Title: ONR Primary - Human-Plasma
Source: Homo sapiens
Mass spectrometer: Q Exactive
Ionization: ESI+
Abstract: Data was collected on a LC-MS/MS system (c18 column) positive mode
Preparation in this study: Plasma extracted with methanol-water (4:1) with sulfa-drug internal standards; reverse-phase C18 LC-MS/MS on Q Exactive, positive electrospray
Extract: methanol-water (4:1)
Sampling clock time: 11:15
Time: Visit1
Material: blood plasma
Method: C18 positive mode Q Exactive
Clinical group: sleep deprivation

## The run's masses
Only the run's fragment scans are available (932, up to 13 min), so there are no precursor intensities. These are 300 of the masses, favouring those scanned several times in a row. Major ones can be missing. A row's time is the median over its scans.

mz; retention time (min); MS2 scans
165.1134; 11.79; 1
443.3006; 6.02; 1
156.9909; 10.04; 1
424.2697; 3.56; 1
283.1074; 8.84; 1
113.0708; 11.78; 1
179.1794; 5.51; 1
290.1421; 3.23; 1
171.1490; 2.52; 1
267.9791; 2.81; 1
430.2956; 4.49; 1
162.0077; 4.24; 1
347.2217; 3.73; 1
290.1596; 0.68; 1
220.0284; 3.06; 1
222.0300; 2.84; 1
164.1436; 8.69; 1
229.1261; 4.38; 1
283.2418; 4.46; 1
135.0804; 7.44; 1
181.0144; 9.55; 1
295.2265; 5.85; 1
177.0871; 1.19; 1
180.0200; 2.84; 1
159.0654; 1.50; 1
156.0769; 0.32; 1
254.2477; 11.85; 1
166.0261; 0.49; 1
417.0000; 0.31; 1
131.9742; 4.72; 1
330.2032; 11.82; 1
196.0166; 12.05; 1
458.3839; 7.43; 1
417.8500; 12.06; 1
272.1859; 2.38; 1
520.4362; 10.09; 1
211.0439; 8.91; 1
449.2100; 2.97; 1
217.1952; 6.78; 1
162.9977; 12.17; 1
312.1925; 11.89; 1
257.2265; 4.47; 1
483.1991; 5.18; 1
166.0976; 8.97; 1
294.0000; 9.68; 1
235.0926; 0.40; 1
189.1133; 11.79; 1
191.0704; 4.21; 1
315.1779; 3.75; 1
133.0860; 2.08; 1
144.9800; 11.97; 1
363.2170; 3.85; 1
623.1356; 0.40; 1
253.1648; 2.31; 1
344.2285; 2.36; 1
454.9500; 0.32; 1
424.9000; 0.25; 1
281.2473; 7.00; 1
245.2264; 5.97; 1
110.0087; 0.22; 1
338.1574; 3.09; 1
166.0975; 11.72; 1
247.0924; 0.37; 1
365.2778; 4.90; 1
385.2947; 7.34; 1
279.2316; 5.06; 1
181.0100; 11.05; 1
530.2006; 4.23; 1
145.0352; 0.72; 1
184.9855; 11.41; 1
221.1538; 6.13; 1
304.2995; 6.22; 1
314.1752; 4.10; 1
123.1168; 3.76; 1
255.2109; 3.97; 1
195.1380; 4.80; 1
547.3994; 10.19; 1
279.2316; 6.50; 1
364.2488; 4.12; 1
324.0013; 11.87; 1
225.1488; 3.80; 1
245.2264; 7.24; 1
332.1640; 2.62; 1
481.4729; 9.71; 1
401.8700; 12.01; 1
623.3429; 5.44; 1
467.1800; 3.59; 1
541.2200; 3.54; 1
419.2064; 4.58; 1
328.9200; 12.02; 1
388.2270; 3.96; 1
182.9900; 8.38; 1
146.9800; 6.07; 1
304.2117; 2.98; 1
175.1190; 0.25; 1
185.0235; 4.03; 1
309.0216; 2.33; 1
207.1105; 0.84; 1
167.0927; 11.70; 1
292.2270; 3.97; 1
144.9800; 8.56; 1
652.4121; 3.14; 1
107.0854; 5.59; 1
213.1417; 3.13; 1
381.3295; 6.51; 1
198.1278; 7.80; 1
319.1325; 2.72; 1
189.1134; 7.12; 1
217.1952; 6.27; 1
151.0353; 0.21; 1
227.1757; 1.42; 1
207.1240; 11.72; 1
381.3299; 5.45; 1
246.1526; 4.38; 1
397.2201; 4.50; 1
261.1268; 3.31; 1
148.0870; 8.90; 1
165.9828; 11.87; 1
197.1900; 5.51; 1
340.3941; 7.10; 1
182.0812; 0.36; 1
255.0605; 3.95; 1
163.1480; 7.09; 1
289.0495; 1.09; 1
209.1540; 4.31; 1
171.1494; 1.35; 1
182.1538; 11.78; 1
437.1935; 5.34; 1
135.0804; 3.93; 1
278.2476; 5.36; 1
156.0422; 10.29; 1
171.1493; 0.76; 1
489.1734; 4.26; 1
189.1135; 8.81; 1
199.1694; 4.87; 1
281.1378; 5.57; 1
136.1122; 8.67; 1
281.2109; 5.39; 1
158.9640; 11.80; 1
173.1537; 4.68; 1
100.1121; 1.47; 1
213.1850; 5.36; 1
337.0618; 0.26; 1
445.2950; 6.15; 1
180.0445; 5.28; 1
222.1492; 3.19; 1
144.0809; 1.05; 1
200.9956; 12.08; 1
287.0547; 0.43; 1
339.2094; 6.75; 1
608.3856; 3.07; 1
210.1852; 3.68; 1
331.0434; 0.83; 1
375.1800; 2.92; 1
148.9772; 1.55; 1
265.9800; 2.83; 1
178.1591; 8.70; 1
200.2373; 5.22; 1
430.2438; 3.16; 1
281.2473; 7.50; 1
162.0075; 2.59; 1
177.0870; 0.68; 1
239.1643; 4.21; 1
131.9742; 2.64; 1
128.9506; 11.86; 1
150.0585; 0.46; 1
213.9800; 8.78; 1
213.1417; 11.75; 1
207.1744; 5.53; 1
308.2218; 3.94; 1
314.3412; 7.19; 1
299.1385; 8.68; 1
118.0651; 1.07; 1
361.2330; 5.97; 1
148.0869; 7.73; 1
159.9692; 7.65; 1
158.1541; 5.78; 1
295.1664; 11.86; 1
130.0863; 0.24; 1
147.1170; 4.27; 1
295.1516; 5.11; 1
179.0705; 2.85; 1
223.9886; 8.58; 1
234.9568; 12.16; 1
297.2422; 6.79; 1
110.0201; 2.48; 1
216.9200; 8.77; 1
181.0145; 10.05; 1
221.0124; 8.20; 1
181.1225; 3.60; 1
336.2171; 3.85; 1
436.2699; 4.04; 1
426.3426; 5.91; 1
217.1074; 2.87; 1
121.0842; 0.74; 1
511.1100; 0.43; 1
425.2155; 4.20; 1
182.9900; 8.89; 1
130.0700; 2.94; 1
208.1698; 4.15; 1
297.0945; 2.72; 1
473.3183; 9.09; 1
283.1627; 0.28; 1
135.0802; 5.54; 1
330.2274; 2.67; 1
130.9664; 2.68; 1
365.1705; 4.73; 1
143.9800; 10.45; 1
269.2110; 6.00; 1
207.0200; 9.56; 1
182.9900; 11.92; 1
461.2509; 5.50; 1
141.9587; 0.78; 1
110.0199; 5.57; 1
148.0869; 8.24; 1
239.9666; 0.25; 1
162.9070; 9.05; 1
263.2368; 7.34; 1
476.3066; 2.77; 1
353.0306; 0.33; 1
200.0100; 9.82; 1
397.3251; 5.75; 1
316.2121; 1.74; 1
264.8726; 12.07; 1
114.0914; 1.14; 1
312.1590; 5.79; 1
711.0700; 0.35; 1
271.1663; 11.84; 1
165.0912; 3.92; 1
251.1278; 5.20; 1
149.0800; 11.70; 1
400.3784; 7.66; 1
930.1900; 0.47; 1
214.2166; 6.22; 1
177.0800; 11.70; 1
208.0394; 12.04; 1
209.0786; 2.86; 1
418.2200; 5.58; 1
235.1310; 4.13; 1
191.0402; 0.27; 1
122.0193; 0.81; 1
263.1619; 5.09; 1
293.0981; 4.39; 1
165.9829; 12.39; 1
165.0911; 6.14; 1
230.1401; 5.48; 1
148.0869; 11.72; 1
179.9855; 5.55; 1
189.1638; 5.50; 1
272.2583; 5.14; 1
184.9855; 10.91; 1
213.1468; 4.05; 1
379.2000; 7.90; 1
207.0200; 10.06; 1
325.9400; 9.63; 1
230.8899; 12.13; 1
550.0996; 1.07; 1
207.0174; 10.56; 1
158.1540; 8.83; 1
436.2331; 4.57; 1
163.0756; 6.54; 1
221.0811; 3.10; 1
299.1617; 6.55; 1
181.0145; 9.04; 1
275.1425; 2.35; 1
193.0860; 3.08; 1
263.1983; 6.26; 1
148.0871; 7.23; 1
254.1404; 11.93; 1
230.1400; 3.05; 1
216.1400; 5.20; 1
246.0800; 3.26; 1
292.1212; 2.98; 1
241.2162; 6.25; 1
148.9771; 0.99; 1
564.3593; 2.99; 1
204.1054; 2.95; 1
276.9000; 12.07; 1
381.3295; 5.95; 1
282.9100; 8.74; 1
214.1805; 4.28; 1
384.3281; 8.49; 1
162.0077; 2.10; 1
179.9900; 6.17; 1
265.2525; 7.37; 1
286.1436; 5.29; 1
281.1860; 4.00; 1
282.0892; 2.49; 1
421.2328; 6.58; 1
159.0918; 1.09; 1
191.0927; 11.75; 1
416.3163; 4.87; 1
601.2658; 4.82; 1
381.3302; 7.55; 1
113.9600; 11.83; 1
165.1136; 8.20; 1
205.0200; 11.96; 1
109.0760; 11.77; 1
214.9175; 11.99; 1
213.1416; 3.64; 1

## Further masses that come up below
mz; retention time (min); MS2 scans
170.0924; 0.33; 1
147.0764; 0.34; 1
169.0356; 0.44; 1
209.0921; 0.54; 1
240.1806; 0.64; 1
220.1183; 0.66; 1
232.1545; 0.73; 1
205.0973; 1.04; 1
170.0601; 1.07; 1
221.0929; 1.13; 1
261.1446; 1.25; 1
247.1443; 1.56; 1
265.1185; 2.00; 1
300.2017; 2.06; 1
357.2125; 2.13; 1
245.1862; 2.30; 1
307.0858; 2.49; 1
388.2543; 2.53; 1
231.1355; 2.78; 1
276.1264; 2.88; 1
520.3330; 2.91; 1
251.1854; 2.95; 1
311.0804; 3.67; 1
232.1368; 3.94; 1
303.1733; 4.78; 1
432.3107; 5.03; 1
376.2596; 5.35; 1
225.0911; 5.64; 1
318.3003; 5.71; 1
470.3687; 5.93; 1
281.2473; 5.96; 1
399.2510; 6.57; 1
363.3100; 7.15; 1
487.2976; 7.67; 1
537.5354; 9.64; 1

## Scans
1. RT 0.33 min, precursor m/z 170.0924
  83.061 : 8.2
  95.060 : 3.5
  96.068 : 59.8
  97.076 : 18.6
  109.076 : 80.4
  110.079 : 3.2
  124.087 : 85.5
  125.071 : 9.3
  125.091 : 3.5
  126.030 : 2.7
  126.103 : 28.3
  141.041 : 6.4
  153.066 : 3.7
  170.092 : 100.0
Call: Neutral formula C7H11N3O2 ([M+H]+); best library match 3-methylhistidine, SMILES Cn1cncc1CC(N)C(=O)O. Alternative with the same formula: 1-Methyl-L-histidine (Cn1cnc(CC(N)C(=O)O)c1).
Assigned peaks: 83.061 = C4H7N2+ (C3H5NO2 lost); 95.060 = C5H7N2+ (C2H5NO2 lost); 97.076 = C5H9N2+ (C2H3NO2 lost); 109.076 = C6H9N2+ (CH3NO2 lost); 124.087 = C6H10N3+ (CH2O2 lost); 125.071 = C6H9N2O+ (CH3NO lost); 126.103 = C6H12N3+ (CO2 lost); 153.066 = C7H9N2O2+ (NH3 lost); 170.092 = C7H12N3O2+ (precursor)

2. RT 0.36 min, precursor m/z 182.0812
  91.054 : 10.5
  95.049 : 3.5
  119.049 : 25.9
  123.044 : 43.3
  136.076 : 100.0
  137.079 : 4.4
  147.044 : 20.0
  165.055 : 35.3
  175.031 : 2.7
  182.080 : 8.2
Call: Putatively Tyrosine (C9H11NO3, [M+H]+): NC(Cc1ccc(O)cc1)C(=O)O.
Assigned peaks: 91.054 = C7H7+ (C2H5NO3 lost); 95.049 = C6H7O+ (C3H5NO2 lost); 119.049 = C8H7O+ (CH5NO2 lost); 123.044 = C7H7O2+ (C2H5NO lost); 136.076 = C8H10NO+ (CH2O2 lost); 147.044 = C9H7O2+ (H2O + NH3 lost); 165.055 = C9H9O3+ (NH3 lost); 182.080 = C9H12NO3+ (precursor)

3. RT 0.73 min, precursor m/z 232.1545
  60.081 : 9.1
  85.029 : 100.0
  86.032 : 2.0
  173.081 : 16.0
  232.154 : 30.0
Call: CAR 4:0, C11H21NO4, [M+H]+; acylcarnitine by its class-specific fragments.
Assigned peaks: 60.081 = C3H10N+; 85.029 = C4H5O2+; 173.081 = C8H13O4+ (C3H9N lost); 232.154 = C11H22NO4+ (precursor)

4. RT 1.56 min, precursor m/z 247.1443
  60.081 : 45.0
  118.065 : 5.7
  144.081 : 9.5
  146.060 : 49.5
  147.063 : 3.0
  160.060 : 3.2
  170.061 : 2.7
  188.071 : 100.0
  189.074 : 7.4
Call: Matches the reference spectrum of Hypaphorine. Formula C14H18N2O2, ion [M+H]+, structure C[N+](C)(C)C(Cc1c[nH]c2ccccc12)C(=O)[O-]. Belongs to Carboxylic acids and derivatives.
Assigned peaks: 60.081 = C3H10N+ protonated trimethylamine; 118.065 = C8H8N+ (piece *c1c[nH]c2ccccc12); 144.081 = C10H10N+; 146.060 = C9H8NO+; 170.061 = C11H8NO+; 188.071 = C11H10NO2+ (C3H9N lost)

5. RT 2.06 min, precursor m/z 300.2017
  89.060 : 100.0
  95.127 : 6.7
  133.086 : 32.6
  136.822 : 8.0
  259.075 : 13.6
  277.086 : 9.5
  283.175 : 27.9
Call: Best structure, with high confidence: Hexaethylene glycol, OCCOCCOCCOCCOCCOCCO (C12H26O7, [M+NH4]+). Likely class: Organooxygen compounds.
Assigned peaks: 89.060 = C4H9O2+ (piece *CCOCCO); 133.086 = C6H13O3+ (piece *CCOCCOCCO); 283.175 = C12H27O7+ (NH3 lost)
Possible structures for C12H26O7 [M+NH4]+ (probability): 0.91 Hexaethylene glycol, OCCOCCOCCOCCOCCOCCO; 0.09 other

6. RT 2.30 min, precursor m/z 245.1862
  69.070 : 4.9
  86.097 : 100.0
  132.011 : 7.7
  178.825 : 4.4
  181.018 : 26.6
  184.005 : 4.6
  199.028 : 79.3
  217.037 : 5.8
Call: Tentatively Leucylleucine, CC(C)CC(N)C(=O)NC(CC(C)C)C(=O)O or a related isomer (C12H24N2O3, [M+H]+). Some main peaks are unassigned, so the spectrum may be mixed.

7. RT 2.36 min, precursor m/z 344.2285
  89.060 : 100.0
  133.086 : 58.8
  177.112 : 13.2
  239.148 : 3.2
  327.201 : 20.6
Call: Best structure, with high confidence: heptaethylene glycol, OCCOCCOCCOCCOCCOCCOCCO (C14H30O8, [M+NH4]+). Likely class: Organooxygen compounds.
Assigned peaks: 89.060 = C4H9O2+ (piece *CCOCCO); 133.086 = C6H13O3+ (piece *CCOCCOCCO); 177.112 = C8H17O4+ (piece *CCOCCOCCOCCO); 327.201 = C14H31O8+ (NH3 lost)
Possible structures for C14H30O8 [M+NH4]+ (probability): 0.96 heptaethylene glycol, OCCOCCOCCOCCOCCOCCOCCO; 0.04 other

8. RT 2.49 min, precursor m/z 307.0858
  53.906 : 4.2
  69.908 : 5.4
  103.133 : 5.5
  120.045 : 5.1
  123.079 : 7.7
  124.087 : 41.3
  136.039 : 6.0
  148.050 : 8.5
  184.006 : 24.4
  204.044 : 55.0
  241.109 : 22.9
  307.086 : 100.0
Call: [M+H]+ of C13H14N4O3S, probably Cc1cc(C)nc(NS(=O)(=O)c2ccc(NC=O)cc2)n1.
Assigned peaks: 120.045 = C7H6NO+ (piece *c1ccc(NC=O)cc1); 123.079 = C6H9N3+•; 124.087 = C6H10N3+ (piece *Nc1nc(C)cc(C)n1); 136.039 = C7H6NO2+; 148.050 = C7H6N3O+; 184.006 = C7H6NO3S+ (piece *S(=O)(=O)c1ccc(NC=O)cc1); 204.044 = C6H10N3O3S+; 241.109 = C13H13N4O+ (H2O2S lost); 307.086 = C13H15N4O3S+ (precursor)
Possible structures for C13H14N4O3S [M+H]+ (probability): 0.72 Cc1cc(C)nc(NS(=O)(=O)c2ccc(NC=O)cc2)n1; 0.28 other

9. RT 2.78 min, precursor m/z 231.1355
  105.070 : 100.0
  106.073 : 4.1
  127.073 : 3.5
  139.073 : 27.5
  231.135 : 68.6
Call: [M+H]+ of C11H14N6; best candidate, uncertain: 2-N-[(2-methylphenyl)methyl]-1,3,5-triazine-2,4,6-triamine, Cc1ccccc1CNc1nc(N)nc(N)n1. Likely class: Benzene and substituted derivatives.
Possible structures for C11H14N6 [M+H]+ (probability): 0.51 2-N-[(2-methylphenyl)methyl]-1,3,5-triazine-2,4,6-triamine, Cc1ccccc1CNc1nc(N)nc(N)n1; 0.04 2-N-[(4-methylphenyl)methyl]-1,3,5-triazine-2,4,6-triamine, Cc1ccc(CNc2nc(N)nc(N)n2)cc1; 0.45 other

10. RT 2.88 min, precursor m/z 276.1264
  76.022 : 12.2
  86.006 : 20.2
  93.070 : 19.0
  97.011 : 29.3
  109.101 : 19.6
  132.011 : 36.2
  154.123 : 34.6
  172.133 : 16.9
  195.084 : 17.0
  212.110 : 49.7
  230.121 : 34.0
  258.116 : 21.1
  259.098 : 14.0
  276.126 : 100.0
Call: [M+H]+ of C12H21NO4S; best candidate, uncertain: 2-(7-carboxyheptyl)-1,3-thiazolidine-4-carboxylic acid, O=C(O)CCCCCCCC1NC(C(=O)O)CS1.
Assigned peaks: 76.022 = C2H6NS+; 86.006 = C3H4NS+; 93.070 = C7H9+; 97.011 = C5H5S+; 109.101 = C8H13+; 132.011 = C4H6NO2S+; 154.123 = C9H16NO+; 172.133 = C9H18NO2+; 195.084 = C11H15OS+; 212.110 = C11H18NOS+ (CH2O2 + H2O lost); 230.121 = C11H20NO2S+ (CH2O2 lost); 258.116 = C12H20NO3S+ (H2O lost); 276.126 = C12H22NO4S+ (precursor)
Possible structures for C12H21NO4S [M+H]+ (probability): 0.68 2-(7-carboxyheptyl)-1,3-thiazolidine-4-carboxylic acid, O=C(O)CCCCCCCC1NC(C(=O)O)CS1; 0.32 other

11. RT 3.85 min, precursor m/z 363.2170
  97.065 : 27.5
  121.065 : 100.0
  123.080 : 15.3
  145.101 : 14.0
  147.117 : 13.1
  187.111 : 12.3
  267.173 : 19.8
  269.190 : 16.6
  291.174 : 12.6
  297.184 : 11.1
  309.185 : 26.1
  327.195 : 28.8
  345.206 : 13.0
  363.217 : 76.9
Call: [M+H]+ of Hydrocortisone (C21H30O5); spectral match. CC12CCC(=O)C=C1CCC1C2C(O)CC2(C)C1CCC2(O)C(=O)CO.
Assigned peaks: 97.065 = C6H9O+; 121.065 = C8H9O+; 123.080 = C8H11O+; 145.101 = C11H13+; 147.117 = C11H15+; 187.111 = C13H15O+; 269.190 = C19H25O+ (C2H6O4 lost); 291.174 = C21H23O+; 297.184 = C20H25O2+; 309.185 = C21H25O2+ (3 H2O lost); 327.195 = C21H27O3+ (2 H2O lost); 345.206 = C21H29O4+ (H2O lost); 363.217 = C21H31O5+ (precursor)

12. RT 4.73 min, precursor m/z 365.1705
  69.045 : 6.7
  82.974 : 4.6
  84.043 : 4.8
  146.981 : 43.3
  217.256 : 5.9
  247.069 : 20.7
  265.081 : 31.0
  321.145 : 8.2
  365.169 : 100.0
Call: [M+Na]+ of C14H31O7P, probably bis(2-butoxyethyl) 2-hydroxyethyl phosphate, CCCCOCCOP(=O)(OCCO)OCCOCCCC. Likely class: Organic phosphoric acids and derivatives.
Assigned peaks: 146.981 = C2H5NaO4P+; 265.081 = C8H19NaO6P+; 365.169 = C14H31NaO7P+ (precursor)
Possible structures for C14H31O7P [M+Na]+ (probability): 0.72 bis(2-butoxyethyl) 2-hydroxyethyl phosphate, CCCCOCCOP(=O)(OCCO)OCCOCCCC; 0.28 other

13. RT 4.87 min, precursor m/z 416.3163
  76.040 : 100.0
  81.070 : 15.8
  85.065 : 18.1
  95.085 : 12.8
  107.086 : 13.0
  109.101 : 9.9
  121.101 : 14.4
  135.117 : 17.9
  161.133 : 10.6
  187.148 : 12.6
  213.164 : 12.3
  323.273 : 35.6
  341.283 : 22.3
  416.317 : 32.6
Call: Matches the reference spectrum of Glycolithocholic acid. Formula C26H43NO4, ion [M+H-H2O]+, structure CC(CCC(=O)NCC(=O)O)C1CCC2C3CCC4CC(O)CCC4(C)C3CCC12C.
Assigned peaks: 76.040 = C2H6NO2+; 81.070 = C6H9+; 85.065 = C5H9O+; 95.085 = C7H11+; 107.086 = C8H11+; 109.101 = C8H13+; 121.101 = C9H13+; 135.117 = C10H15+; 161.133 = C12H17+; 187.148 = C14H19+; 213.164 = C16H21+; 323.273 = C24H35+ (C2H7NO3 lost); 341.283 = C24H37O+ (C2H5NO2 lost); 416.317 = C26H42NO3+ (precursor)

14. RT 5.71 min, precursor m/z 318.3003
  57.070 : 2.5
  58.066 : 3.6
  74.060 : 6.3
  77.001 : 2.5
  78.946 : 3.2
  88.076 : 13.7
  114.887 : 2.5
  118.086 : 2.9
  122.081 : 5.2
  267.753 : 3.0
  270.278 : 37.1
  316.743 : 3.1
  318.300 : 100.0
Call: Tentatively N,N-bis(2-hydroxyethyl)tetradecan-1-amine oxide, CCCCCCCCCCCCCC[N+]([O-])(CCO)CCO or a related isomer (C18H39NO3, [M+H]+). Likely class: Organonitrogen compounds.
Assigned peaks: 57.070 = C4H9+; 58.066 = C3H8N+; 74.060 = C3H8NO+; 88.076 = C4H10NO+; 118.086 = C5H12NO2+; 122.081 = C4H12NO3+; 270.278 = C17H36NO+ (CH4O2 lost); 318.300 = C18H40NO3+ (precursor)

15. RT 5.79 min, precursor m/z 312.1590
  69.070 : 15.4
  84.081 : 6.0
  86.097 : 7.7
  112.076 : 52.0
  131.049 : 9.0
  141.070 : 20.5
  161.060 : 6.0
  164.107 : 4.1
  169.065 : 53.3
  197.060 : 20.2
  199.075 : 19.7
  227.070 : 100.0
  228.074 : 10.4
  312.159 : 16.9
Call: [M+H]+ of C19H21NO3, probably Piperettine, O=C(C=CC=CC=Cc1ccc2c(c1)OCO2)N1CCCCC1. Likely class: Benzodioxoles.
Assigned peaks: 69.070 = C5H9+; 84.081 = C5H10N+ tetrahydropyridinium (piperidine type); 86.097 = C5H12N+ (piece *N1CCCCC1); 112.076 = C6H10NO+ (piece *C(=O)N1CCCCC1); 131.049 = C9H7O+; 141.070 = C11H9+; 161.060 = C10H9O2+; 164.107 = C10H14NO+ (piece *C=CC=CC(=O)N1CCCCC1); 169.065 = C12H9O+; 197.060 = C13H9O2+; 199.075 = C13H11O2+ (piece *C=CC=CC=Cc1ccc2c(c1)OCO2); 227.070 = C14H11O3+ (piece *C(=O)C=CC=CC=Cc1ccc2c(c1)OCO2); 312.159 = C19H22NO3+ (precursor)
Possible structures for C19H21NO3 [M+H]+ (probability): 0.72 Piperettine, O=C(C=CC=CC=Cc1ccc2c(c1)OCO2)N1CCCCC1; 0.28 other

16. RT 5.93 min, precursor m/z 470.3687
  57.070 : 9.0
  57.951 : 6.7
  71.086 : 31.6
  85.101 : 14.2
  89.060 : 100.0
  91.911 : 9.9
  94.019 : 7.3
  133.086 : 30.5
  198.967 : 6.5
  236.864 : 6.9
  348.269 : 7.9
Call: Tentatively CCCCCCCCCOCCOCCOCCOCCOCCOCCOCCO or a related isomer (C23H48O8, [M+NH4]+). Likely class: Organooxygen compounds.
Assigned peaks: 57.070 = C4H9+; 71.086 = C5H11+; 85.101 = C6H13+; 89.060 = C4H9O2+; 133.086 = C6H13O3+
Possible structures for C23H48O8 [M+NH4]+ (probability): 0.41 CCCCCCCCCOCCOCCOCCOCCOCCOCCOCCO; 0.03 CCC(C)CCCCCOCCOCCOCCOCCOCCOCCOCCO (in silico); 0.03 CC(C)CCCCCCOCCOCCOCCOCCOCCOCCOCCO (in silico); 0.53 other

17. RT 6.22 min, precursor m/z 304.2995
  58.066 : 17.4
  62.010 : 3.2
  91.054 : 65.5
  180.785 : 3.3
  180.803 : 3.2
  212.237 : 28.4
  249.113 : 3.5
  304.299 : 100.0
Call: [M]+ of C21H38N: Benzododecinium, CCCCCCCCCCCC[N+](C)(C)Cc1ccccc1, or an isomer much like it. Likely class: Benzene and substituted derivatives.
Assigned peaks: 58.066 = C3H8N+; 91.054 = C7H7+; 212.237 = C14H30N+ (C7H8 lost); 304.299 = C21H38N+ (precursor)

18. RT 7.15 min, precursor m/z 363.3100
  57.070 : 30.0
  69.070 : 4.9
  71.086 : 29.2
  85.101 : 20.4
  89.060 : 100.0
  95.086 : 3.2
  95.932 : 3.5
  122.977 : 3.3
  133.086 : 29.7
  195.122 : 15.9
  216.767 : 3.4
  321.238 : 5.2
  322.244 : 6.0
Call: Level 3: C20H42O5 | [M+H]+ | 3,6,9,12-Tetraoxatetracosan-1-ol or isomer | CCCCCCCCCCCCOCCOCCOCCOCCO The spectrum does not place double bonds or branches.
Assigned peaks: 57.070 = C4H9+; 69.070 = C5H9+; 71.086 = C5H11+; 85.101 = C6H13+; 195.122 = C8H19O5+

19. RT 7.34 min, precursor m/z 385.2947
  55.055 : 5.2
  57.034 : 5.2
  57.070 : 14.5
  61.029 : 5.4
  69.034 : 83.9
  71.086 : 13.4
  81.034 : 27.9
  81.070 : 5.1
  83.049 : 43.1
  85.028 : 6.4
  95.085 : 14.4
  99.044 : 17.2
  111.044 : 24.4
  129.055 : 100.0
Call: Tentatively Span 40, CCCCCCCCCCCCCCCC(=O)OCC(O)C1OCC(O)C1O or a related isomer (C22H42O6, [M+H-H2O]+). Likely class: Fatty Acyls.
Assigned peaks: 55.055 = C4H7+; 57.034 = C3H5O+; 57.070 = C4H9+; 61.029 = C2H5O2+; 69.034 = C4H5O+; 71.086 = C5H11+; 81.034 = C5H5O+; 81.070 = C6H9+; 83.049 = C5H7O+; 85.028 = C4H5O2+; 95.085 = C7H11+; 99.044 = C5H7O2+; 111.044 = C6H7O2+; 129.055 = C6H9O3+

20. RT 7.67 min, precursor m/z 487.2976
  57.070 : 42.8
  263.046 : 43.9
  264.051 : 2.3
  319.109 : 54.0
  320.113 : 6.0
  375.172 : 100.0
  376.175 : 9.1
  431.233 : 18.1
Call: [M+H]+ of C29H43O4P; best candidate, uncertain: CC(C)(C)c1cc2c(c(C(C)(C)C)c1)OP(=O)(O)Oc1c(cc(C(C)(C)C)cc1C(C)(C)C)C2. Likely class: Organic phosphoric acids and derivatives.
Assigned peaks: 57.070 = C4H9+; 263.046 = C13H12O4P+; 319.109 = C17H20O4P+; 375.172 = C21H28O4P+; 431.233 = C25H36O4P+ (C4H8 lost)
Possible structures for C29H43O4P [M+H]+ (probability): 0.53 CC(C)(C)c1cc2c(c(C(C)(C)C)c1)OP(=O)(O)Oc1c(cc(C(C)(C)C)cc1C(C)(C)C)C2; 0.04 CC(C)(C)c1ccc2c(C(C)(C)C)c1Cc1c(C(C)(C)C)ccc(c1C(C)(C)C)OP(=O)(O)O2; 0.04 COP1(=O)Oc2c(cc(C(C)(C)C)cc2C(C)(C)C)-c2cc(C(C)(C)C)cc(C(C)(C)C)c2O1; 0.04 CC(C)(C)c1cc2c(c(C(C)(C)C)c1)Cc1c(cc(C(C)(C)C)cc1C(C)(C)C)OP(=O)(O)O2; 0.35 other

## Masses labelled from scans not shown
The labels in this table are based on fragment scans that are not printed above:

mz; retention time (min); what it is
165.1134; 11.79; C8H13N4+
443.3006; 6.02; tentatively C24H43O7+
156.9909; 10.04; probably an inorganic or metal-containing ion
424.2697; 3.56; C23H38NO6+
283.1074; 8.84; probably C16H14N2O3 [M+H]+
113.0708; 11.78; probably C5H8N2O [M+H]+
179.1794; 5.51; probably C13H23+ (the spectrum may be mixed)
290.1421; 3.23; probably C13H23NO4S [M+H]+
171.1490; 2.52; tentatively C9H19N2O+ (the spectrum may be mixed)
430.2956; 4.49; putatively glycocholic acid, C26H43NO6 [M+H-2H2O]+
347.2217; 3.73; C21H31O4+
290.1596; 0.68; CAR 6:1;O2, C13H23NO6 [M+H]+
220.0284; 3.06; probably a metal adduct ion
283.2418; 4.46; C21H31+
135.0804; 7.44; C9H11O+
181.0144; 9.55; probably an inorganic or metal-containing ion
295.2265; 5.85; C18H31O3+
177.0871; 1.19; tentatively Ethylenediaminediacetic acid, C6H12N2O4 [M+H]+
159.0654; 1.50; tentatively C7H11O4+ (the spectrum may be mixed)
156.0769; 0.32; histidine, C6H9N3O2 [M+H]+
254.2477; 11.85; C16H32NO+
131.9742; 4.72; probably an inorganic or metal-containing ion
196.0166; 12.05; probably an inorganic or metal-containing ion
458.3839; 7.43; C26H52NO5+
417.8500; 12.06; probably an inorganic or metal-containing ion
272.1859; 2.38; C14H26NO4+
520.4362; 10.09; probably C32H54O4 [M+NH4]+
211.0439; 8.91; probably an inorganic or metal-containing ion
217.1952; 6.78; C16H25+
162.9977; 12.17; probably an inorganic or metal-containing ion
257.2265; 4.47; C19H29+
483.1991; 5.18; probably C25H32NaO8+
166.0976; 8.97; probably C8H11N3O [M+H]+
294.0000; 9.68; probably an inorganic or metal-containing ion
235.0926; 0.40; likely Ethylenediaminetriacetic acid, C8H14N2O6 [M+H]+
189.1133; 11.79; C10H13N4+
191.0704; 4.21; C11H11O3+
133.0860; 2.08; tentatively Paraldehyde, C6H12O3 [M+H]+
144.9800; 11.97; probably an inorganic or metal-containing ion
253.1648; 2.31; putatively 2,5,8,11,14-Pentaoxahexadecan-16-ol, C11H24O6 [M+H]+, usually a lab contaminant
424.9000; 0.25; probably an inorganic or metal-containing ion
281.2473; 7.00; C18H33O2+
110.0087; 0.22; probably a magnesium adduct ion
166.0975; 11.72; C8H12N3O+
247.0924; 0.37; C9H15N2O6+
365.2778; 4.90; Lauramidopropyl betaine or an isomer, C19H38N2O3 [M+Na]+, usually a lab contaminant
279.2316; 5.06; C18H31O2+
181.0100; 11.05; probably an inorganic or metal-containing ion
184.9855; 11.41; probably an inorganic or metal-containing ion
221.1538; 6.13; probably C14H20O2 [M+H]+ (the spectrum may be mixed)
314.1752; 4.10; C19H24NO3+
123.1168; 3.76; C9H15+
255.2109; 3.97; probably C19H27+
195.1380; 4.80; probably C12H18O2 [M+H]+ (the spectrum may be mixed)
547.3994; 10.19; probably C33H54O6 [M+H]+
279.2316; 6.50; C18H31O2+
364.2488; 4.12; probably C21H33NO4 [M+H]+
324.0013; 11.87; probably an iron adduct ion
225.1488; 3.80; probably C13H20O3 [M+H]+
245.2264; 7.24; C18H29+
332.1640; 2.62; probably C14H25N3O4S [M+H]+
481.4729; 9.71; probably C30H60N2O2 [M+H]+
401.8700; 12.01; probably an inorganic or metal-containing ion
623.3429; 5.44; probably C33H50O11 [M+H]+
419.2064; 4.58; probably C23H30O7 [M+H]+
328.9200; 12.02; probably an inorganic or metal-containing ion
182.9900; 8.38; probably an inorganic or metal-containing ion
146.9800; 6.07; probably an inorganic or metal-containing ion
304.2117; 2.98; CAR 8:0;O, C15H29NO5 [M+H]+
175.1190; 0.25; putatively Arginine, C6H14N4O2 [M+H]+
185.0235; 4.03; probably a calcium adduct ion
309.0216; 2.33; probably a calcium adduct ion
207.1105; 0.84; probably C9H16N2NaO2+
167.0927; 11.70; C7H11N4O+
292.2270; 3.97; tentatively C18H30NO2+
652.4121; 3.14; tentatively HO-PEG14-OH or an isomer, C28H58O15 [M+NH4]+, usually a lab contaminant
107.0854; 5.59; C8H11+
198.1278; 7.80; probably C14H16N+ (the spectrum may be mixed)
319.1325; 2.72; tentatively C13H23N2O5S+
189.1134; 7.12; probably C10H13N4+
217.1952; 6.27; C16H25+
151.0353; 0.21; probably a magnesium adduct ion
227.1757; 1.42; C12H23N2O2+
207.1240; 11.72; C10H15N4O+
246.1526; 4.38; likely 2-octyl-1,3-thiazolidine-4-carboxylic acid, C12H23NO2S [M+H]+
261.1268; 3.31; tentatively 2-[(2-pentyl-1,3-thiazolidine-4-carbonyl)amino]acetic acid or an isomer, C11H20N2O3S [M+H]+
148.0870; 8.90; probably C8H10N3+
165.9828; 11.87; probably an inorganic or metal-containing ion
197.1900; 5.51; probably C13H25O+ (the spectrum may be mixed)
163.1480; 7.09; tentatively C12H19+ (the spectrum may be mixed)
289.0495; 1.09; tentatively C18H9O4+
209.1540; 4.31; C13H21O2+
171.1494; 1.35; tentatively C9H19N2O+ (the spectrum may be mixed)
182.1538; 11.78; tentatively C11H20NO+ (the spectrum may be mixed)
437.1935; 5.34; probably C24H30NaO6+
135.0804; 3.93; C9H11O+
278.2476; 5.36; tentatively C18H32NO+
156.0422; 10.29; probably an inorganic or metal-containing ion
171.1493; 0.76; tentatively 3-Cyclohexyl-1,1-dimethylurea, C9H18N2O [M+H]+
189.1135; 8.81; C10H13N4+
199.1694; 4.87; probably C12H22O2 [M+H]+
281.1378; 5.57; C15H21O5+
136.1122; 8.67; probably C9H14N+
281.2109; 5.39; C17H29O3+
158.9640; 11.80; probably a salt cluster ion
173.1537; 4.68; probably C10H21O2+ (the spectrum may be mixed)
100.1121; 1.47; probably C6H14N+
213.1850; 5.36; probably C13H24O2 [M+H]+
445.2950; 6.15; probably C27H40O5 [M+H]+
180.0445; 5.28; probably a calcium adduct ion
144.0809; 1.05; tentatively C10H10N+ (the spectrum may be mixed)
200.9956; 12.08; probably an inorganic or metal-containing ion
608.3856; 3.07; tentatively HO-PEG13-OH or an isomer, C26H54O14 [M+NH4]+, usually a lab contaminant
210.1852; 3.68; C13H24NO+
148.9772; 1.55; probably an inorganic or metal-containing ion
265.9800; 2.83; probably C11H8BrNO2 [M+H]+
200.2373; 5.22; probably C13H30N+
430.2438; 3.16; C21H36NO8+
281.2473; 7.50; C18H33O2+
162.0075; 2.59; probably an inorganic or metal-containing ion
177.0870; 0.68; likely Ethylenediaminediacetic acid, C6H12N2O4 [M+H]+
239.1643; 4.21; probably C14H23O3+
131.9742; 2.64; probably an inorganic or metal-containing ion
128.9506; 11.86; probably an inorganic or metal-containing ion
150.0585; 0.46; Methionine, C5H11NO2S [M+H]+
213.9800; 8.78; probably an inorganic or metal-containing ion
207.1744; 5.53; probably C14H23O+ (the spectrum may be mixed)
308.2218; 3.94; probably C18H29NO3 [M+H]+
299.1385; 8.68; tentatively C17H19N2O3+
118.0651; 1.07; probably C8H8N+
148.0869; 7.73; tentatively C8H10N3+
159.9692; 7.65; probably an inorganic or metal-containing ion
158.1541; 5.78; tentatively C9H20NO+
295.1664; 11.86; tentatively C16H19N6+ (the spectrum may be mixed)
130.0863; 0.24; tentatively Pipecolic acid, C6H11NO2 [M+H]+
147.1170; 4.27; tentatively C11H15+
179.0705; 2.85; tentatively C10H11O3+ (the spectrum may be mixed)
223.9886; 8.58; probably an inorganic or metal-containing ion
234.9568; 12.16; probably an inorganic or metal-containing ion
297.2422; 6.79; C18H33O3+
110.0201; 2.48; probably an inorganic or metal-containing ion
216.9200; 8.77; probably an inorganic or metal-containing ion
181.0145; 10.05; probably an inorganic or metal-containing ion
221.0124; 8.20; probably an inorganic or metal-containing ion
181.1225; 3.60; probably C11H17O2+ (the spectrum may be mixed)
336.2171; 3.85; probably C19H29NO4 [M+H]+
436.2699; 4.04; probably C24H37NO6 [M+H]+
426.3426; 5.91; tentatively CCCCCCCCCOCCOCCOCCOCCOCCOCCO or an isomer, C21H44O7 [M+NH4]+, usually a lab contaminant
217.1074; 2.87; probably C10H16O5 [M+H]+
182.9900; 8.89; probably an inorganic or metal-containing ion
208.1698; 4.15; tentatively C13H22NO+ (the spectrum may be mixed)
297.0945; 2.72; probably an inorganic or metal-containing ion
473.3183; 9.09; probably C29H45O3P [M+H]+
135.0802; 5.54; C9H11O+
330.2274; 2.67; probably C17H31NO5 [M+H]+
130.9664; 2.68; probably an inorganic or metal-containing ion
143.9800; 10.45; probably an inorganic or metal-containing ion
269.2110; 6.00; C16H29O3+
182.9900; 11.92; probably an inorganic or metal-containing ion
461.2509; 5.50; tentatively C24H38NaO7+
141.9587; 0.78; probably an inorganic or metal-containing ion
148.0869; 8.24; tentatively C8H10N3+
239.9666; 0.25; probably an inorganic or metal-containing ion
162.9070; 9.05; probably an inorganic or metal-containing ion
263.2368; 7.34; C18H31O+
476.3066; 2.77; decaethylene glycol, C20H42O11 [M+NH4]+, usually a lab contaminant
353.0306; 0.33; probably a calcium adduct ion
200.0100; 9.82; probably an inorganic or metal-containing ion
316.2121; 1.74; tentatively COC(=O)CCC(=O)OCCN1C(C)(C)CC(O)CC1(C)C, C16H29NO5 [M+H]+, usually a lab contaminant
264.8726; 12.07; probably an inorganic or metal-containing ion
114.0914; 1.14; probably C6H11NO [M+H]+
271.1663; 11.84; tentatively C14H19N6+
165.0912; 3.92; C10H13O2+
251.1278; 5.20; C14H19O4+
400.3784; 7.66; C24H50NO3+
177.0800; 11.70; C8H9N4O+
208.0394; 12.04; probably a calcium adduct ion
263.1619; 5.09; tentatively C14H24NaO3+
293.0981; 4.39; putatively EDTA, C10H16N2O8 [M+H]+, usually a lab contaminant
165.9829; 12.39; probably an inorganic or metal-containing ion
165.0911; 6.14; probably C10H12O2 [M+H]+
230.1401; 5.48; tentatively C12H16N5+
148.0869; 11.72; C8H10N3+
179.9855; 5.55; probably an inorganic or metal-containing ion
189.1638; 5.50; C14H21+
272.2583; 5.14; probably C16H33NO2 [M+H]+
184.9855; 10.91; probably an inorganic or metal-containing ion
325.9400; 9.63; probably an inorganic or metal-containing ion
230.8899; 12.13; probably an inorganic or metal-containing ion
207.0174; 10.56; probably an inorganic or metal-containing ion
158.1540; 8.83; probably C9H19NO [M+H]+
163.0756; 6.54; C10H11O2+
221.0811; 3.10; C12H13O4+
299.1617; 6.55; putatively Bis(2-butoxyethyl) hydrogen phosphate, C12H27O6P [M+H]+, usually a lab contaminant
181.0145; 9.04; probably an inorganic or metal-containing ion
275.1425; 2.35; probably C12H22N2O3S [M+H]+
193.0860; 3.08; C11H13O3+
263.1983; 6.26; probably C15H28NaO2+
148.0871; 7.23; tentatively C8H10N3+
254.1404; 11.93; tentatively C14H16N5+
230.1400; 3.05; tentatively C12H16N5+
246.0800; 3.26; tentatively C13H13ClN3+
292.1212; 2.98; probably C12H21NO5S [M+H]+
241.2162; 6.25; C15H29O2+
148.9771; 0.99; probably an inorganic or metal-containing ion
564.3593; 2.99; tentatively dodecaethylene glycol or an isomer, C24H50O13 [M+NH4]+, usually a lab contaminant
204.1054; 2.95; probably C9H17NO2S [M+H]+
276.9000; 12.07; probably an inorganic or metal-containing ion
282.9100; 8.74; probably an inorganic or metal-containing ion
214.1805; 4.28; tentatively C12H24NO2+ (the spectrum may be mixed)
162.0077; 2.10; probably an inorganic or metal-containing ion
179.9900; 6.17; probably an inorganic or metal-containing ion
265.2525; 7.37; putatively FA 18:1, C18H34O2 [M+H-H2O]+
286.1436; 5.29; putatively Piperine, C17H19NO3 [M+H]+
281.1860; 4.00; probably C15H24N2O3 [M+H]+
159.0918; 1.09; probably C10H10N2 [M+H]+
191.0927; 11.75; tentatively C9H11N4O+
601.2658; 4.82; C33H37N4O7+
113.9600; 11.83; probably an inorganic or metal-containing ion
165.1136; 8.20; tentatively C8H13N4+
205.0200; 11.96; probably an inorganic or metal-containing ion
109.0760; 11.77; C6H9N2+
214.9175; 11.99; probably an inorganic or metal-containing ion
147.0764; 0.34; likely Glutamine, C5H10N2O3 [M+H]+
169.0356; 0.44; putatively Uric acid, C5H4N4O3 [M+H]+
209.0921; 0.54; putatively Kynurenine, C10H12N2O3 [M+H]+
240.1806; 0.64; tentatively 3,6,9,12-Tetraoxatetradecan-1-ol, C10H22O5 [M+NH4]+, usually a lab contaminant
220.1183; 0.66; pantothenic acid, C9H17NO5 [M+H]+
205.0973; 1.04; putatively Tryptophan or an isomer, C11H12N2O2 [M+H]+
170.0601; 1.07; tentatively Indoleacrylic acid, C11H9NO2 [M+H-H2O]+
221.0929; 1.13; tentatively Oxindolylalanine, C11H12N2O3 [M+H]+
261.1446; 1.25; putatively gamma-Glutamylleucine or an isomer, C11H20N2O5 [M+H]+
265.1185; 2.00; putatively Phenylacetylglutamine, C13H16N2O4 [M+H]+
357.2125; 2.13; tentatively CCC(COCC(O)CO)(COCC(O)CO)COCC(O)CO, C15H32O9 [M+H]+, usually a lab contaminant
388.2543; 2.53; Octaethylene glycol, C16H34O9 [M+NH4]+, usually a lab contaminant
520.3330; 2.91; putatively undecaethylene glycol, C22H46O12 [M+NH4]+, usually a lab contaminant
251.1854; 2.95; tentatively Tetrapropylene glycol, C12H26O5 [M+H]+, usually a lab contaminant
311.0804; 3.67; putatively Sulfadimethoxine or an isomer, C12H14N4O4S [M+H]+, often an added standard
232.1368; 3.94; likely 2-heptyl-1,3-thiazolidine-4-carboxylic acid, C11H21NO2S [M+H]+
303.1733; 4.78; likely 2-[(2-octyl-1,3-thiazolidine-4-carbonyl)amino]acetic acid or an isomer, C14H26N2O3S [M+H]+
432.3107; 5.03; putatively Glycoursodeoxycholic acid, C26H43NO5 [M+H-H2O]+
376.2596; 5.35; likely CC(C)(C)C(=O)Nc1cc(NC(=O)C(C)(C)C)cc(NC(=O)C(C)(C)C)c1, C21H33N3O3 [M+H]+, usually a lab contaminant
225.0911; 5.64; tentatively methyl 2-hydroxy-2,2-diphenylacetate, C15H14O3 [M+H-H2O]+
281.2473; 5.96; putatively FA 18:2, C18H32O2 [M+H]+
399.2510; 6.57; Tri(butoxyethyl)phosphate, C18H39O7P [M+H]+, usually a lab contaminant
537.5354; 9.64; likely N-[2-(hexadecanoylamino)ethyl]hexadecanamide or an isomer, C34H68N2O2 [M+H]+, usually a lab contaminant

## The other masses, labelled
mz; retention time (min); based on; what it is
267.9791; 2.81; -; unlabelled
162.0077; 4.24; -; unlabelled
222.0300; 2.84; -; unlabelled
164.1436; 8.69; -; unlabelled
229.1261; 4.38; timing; probably [M+H-NH3]+ of the molecule that gives 246.1526 (likely 2-octyl-1,3-thiazolidine-4-carboxylic acid)
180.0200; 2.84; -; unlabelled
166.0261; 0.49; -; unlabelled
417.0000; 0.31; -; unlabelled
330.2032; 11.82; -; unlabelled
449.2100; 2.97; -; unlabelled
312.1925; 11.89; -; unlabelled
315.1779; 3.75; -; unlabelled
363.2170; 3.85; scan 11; putatively Hydrocortisone, C21H30O5 [M+H]+
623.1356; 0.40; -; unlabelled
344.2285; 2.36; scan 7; heptaethylene glycol, C14H30O8 [M+NH4]+, usually a lab contaminant
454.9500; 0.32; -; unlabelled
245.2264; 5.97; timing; probably [M+H-2H2O]+ of the molecule that gives 281.2473 (putatively FA 18:2)
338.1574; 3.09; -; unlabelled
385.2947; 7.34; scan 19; tentatively Span 40 or an isomer, C22H42O6 [M+H-H2O]+, usually a lab contaminant
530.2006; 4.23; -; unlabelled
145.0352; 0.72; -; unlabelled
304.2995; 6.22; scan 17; Benzododecinium or an isomer, C21H38N [M]+, usually a lab contaminant
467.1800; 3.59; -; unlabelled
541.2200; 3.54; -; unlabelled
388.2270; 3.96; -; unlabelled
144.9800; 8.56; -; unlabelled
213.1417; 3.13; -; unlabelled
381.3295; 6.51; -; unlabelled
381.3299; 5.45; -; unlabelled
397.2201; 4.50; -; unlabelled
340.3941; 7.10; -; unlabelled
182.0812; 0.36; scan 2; putatively Tyrosine, C9H11NO3 [M+H]+
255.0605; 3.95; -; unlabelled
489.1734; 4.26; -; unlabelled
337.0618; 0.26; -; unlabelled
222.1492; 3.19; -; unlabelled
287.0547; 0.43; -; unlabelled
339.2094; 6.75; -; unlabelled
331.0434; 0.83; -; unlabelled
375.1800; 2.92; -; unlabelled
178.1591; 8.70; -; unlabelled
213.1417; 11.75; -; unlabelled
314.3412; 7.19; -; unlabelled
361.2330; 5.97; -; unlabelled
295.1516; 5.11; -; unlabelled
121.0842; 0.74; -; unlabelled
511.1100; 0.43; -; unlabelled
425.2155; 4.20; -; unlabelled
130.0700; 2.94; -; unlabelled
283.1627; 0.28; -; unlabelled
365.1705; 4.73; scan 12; likely bis(2-butoxyethyl) 2-hydroxyethyl phosphate, C14H31O7P [M+Na]+, usually a lab contaminant
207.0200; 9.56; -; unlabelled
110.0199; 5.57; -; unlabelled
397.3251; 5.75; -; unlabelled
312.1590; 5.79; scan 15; likely Piperettine, C19H21NO3 [M+H]+
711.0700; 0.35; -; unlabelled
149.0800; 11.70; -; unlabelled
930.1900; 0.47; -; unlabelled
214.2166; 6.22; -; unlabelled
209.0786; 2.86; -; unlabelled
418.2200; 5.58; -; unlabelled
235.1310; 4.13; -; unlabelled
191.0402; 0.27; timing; probably [M+2Na-H]+ of the molecule that gives 147.0764 (likely Glutamine)
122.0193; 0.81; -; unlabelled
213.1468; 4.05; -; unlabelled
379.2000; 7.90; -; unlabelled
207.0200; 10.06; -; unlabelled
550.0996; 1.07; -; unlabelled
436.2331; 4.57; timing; probably [M+NH4]+ of the molecule that gives 419.2064 (C23H30O7)
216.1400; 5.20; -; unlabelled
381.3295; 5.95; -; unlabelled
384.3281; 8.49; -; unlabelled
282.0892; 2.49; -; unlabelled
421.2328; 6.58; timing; probably [M+Na]+ of the molecule that gives 399.2510 (Tri(butoxyethyl)phosphate), usually a lab contaminant
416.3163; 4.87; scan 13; putatively Glycolithocholic acid, C26H43NO4 [M+H-H2O]+
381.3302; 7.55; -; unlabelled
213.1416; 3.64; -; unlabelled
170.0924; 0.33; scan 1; putatively 3-methylhistidine or an isomer, C7H11N3O2 [M+H]+
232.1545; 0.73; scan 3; CAR 4:0, C11H21NO4 [M+H]+
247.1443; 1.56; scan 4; putatively Hypaphorine, C14H18N2O2 [M+H]+
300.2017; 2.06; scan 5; Hexaethylene glycol, C12H26O7 [M+NH4]+, usually a lab contaminant
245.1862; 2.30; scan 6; tentatively Leucylleucine or an isomer, C12H24N2O3 [M+H]+ (the spectrum may be mixed)
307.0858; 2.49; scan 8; likely Cc1cc(C)nc(NS(=O)(=O)c2ccc(NC=O)cc2)n1, C13H14N4O3S [M+H]+
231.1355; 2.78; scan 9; tentatively 2-N-[(2-methylphenyl)methyl]-1,3,5-triazine-2,4,6-triamine, C11H14N6 [M+H]+
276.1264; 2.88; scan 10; tentatively 2-(7-carboxyheptyl)-1,3-thiazolidine-4-carboxylic acid, C12H21NO4S [M+H]+
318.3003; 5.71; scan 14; tentatively N,N-bis(2-hydroxyethyl)tetradecan-1-amine oxide or an isomer, C18H39NO3 [M+H]+, usually a lab contaminant
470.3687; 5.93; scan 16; tentatively CCCCCCCCCOCCOCCOCCOCCOCCOCCOCCO or an isomer, C23H48O8 [M+NH4]+, usually a lab contaminant
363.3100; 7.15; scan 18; tentatively 3,6,9,12-Tetraoxatetracosan-1-ol or an isomer, C20H42O5 [M+H]+, usually a lab contaminant
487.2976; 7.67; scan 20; tentatively CC(C)(C)c1cc2c(c(C(C)(C)C)c1)OP(=O)(O)Oc1c(cc(C(C)(C)C)cc1C(C)(C)C)C2, C29H43O4P [M+H]+, usually a lab contaminant

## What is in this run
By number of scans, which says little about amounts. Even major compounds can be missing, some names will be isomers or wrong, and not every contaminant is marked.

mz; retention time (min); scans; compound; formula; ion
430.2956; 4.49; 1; putatively glycocholic acid; C26H43NO6; [M+H-2H2O]+
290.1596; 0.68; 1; CAR 6:1;O2; C13H23NO6; [M+H]+
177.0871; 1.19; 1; tentatively Ethylenediaminediacetic acid; C6H12N2O4; [M+H]+
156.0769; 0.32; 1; histidine; C6H9N3O2; [M+H]+
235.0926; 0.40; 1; likely Ethylenediaminetriacetic acid; C8H14N2O6; [M+H]+
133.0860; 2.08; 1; tentatively Paraldehyde; C6H12O3; [M+H]+
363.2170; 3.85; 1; putatively Hydrocortisone; C21H30O5; [M+H]+
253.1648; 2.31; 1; putatively 2,5,8,11,14-Pentaoxahexadecan-16-ol, usually a lab contaminant; C11H24O6; [M+H]+
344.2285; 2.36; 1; heptaethylene glycol, usually a lab contaminant; C14H30O8; [M+NH4]+
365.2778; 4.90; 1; Lauramidopropyl betaine or an isomer, usually a lab contaminant; C19H38N2O3; [M+Na]+
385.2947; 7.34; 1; tentatively Span 40 or an isomer, usually a lab contaminant; C22H42O6; [M+H-H2O]+
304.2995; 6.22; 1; Benzododecinium or an isomer, usually a lab contaminant; C21H38N; [M]+
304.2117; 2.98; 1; CAR 8:0;O; C15H29NO5; [M+H]+
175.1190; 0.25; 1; putatively Arginine; C6H14N4O2; [M+H]+
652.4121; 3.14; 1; tentatively HO-PEG14-OH or an isomer, usually a lab contaminant; C28H58O15; [M+NH4]+
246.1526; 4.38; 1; likely 2-octyl-1,3-thiazolidine-4-carboxylic acid; C12H23NO2S; [M+H]+
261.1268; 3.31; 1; tentatively 2-[(2-pentyl-1,3-thiazolidine-4-carbonyl)amino]acetic acid or an isomer; C11H20N2O3S; [M+H]+
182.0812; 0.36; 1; putatively Tyrosine; C9H11NO3; [M+H]+
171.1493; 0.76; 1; tentatively 3-Cyclohexyl-1,1-dimethylurea; C9H18N2O; [M+H]+
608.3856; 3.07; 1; tentatively HO-PEG13-OH or an isomer, usually a lab contaminant; C26H54O14; [M+NH4]+
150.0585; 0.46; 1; Methionine; C5H11NO2S; [M+H]+
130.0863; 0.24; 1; tentatively Pipecolic acid; C6H11NO2; [M+H]+
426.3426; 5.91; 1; tentatively CCCCCCCCCOCCOCCOCCOCCOCCOCCO or an isomer, usually a lab contaminant; C21H44O7; [M+NH4]+
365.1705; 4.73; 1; likely bis(2-butoxyethyl) 2-hydroxyethyl phosphate, usually a lab contaminant; C14H31O7P; [M+Na]+
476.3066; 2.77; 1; decaethylene glycol, usually a lab contaminant; C20H42O11; [M+NH4]+
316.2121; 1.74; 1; tentatively COC(=O)CCC(=O)OCCN1C(C)(C)CC(O)CC1(C)C, usually a lab contaminant; C16H29NO5; [M+H]+
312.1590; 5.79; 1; likely Piperettine; C19H21NO3; [M+H]+
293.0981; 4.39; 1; putatively EDTA, usually a lab contaminant; C10H16N2O8; [M+H]+
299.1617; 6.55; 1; putatively Bis(2-butoxyethyl) hydrogen phosphate, usually a lab contaminant; C12H27O6P; [M+H]+
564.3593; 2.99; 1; tentatively dodecaethylene glycol or an isomer, usually a lab contaminant; C24H50O13; [M+NH4]+
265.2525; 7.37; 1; putatively FA 18:1; C18H34O2; [M+H-H2O]+
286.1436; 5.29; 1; putatively Piperine; C17H19NO3; [M+H]+
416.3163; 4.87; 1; putatively Glycolithocholic acid; C26H43NO4; [M+H-H2O]+
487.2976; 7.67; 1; tentatively CC(C)(C)c1cc2c(c(C(C)(C)C)c1)OP(=O)(O)Oc1c(cc(C(C)(C)C)cc1C(C)(C)C)C2, usually a lab contaminant; C29H43O4P; [M+H]+
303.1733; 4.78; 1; likely 2-[(2-octyl-1,3-thiazolidine-4-carbonyl)amino]acetic acid or an isomer; C14H26N2O3S; [M+H]+
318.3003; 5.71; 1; tentatively N,N-bis(2-hydroxyethyl)tetradecan-1-amine oxide or an isomer, usually a lab contaminant; C18H39NO3; [M+H]+
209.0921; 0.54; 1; putatively Kynurenine; C10H12N2O3; [M+H]+
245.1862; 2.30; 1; tentatively Leucylleucine or an isomer (the spectrum may be mixed); C12H24N2O3; [M+H]+
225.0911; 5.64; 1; tentatively methyl 2-hydroxy-2,2-diphenylacetate; C15H14O3; [M+H-H2O]+
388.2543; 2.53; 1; Octaethylene glycol, usually a lab contaminant; C16H34O9; [M+NH4]+
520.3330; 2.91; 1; putatively undecaethylene glycol, usually a lab contaminant; C22H46O12; [M+NH4]+
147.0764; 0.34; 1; likely Glutamine; C5H10N2O3; [M+H]+
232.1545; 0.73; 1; CAR 4:0; C11H21NO4; [M+H]+
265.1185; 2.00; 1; putatively Phenylacetylglutamine; C13H16N2O4; [M+H]+
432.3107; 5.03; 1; putatively Glycoursodeoxycholic acid; C26H43NO5; [M+H-H2O]+
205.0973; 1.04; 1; putatively Tryptophan or an isomer; C11H12N2O2; [M+H]+
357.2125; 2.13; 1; tentatively CCC(COCC(O)CO)(COCC(O)CO)COCC(O)CO, usually a lab contaminant; C15H32O9; [M+H]+
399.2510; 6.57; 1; Tri(butoxyethyl)phosphate, usually a lab contaminant; C18H39O7P; [M+H]+
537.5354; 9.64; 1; likely N-[2-(hexadecanoylamino)ethyl]hexadecanamide or an isomer, usually a lab contaminant; C34H68N2O2; [M+H]+
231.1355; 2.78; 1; tentatively 2-N-[(2-methylphenyl)methyl]-1,3,5-triazine-2,4,6-triamine; C11H14N6; [M+H]+
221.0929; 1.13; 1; tentatively Oxindolylalanine; C11H12N2O3; [M+H]+
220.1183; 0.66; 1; pantothenic acid; C9H17NO5; [M+H]+
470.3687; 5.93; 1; tentatively CCCCCCCCCOCCOCCOCCOCCOCCOCCOCCO or an isomer, usually a lab contaminant; C23H48O8; [M+NH4]+
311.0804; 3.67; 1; putatively Sulfadimethoxine or an isomer, often an added standard; C12H14N4O4S; [M+H]+
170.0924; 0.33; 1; putatively 3-methylhistidine or an isomer; C7H11N3O2; [M+H]+
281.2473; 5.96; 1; putatively FA 18:2; C18H32O2; [M+H]+
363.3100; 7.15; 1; tentatively 3,6,9,12-Tetraoxatetracosan-1-ol or an isomer, usually a lab contaminant; C20H42O5; [M+H]+
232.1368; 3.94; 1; likely 2-heptyl-1,3-thiazolidine-4-carboxylic acid; C11H21NO2S; [M+H]+
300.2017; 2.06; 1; Hexaethylene glycol, usually a lab contaminant; C12H26O7; [M+NH4]+
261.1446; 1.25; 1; putatively gamma-Glutamylleucine or an isomer; C11H20N2O5; [M+H]+
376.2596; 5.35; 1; likely CC(C)(C)C(=O)Nc1cc(NC(=O)C(C)(C)C)cc(NC(=O)C(C)(C)C)c1, usually a lab contaminant; C21H33N3O3; [M+H]+
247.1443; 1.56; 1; putatively Hypaphorine; C14H18N2O2; [M+H]+
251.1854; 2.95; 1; tentatively Tetrapropylene glycol, usually a lab contaminant; C12H26O5; [M+H]+
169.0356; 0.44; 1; putatively Uric acid; C5H4N4O3; [M+H]+
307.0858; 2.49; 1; likely Cc1cc(C)nc(NS(=O)(=O)c2ccc(NC=O)cc2)n1; C13H14N4O3S; [M+H]+
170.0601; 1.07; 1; tentatively Indoleacrylic acid; C11H9NO2; [M+H-H2O]+
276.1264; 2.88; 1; tentatively 2-(7-carboxyheptyl)-1,3-thiazolidine-4-carboxylic acid; C12H21NO4S; [M+H]+
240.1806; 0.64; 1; tentatively 3,6,9,12-Tetraoxatetradecan-1-ol, usually a lab contaminant; C10H22O5; [M+NH4]+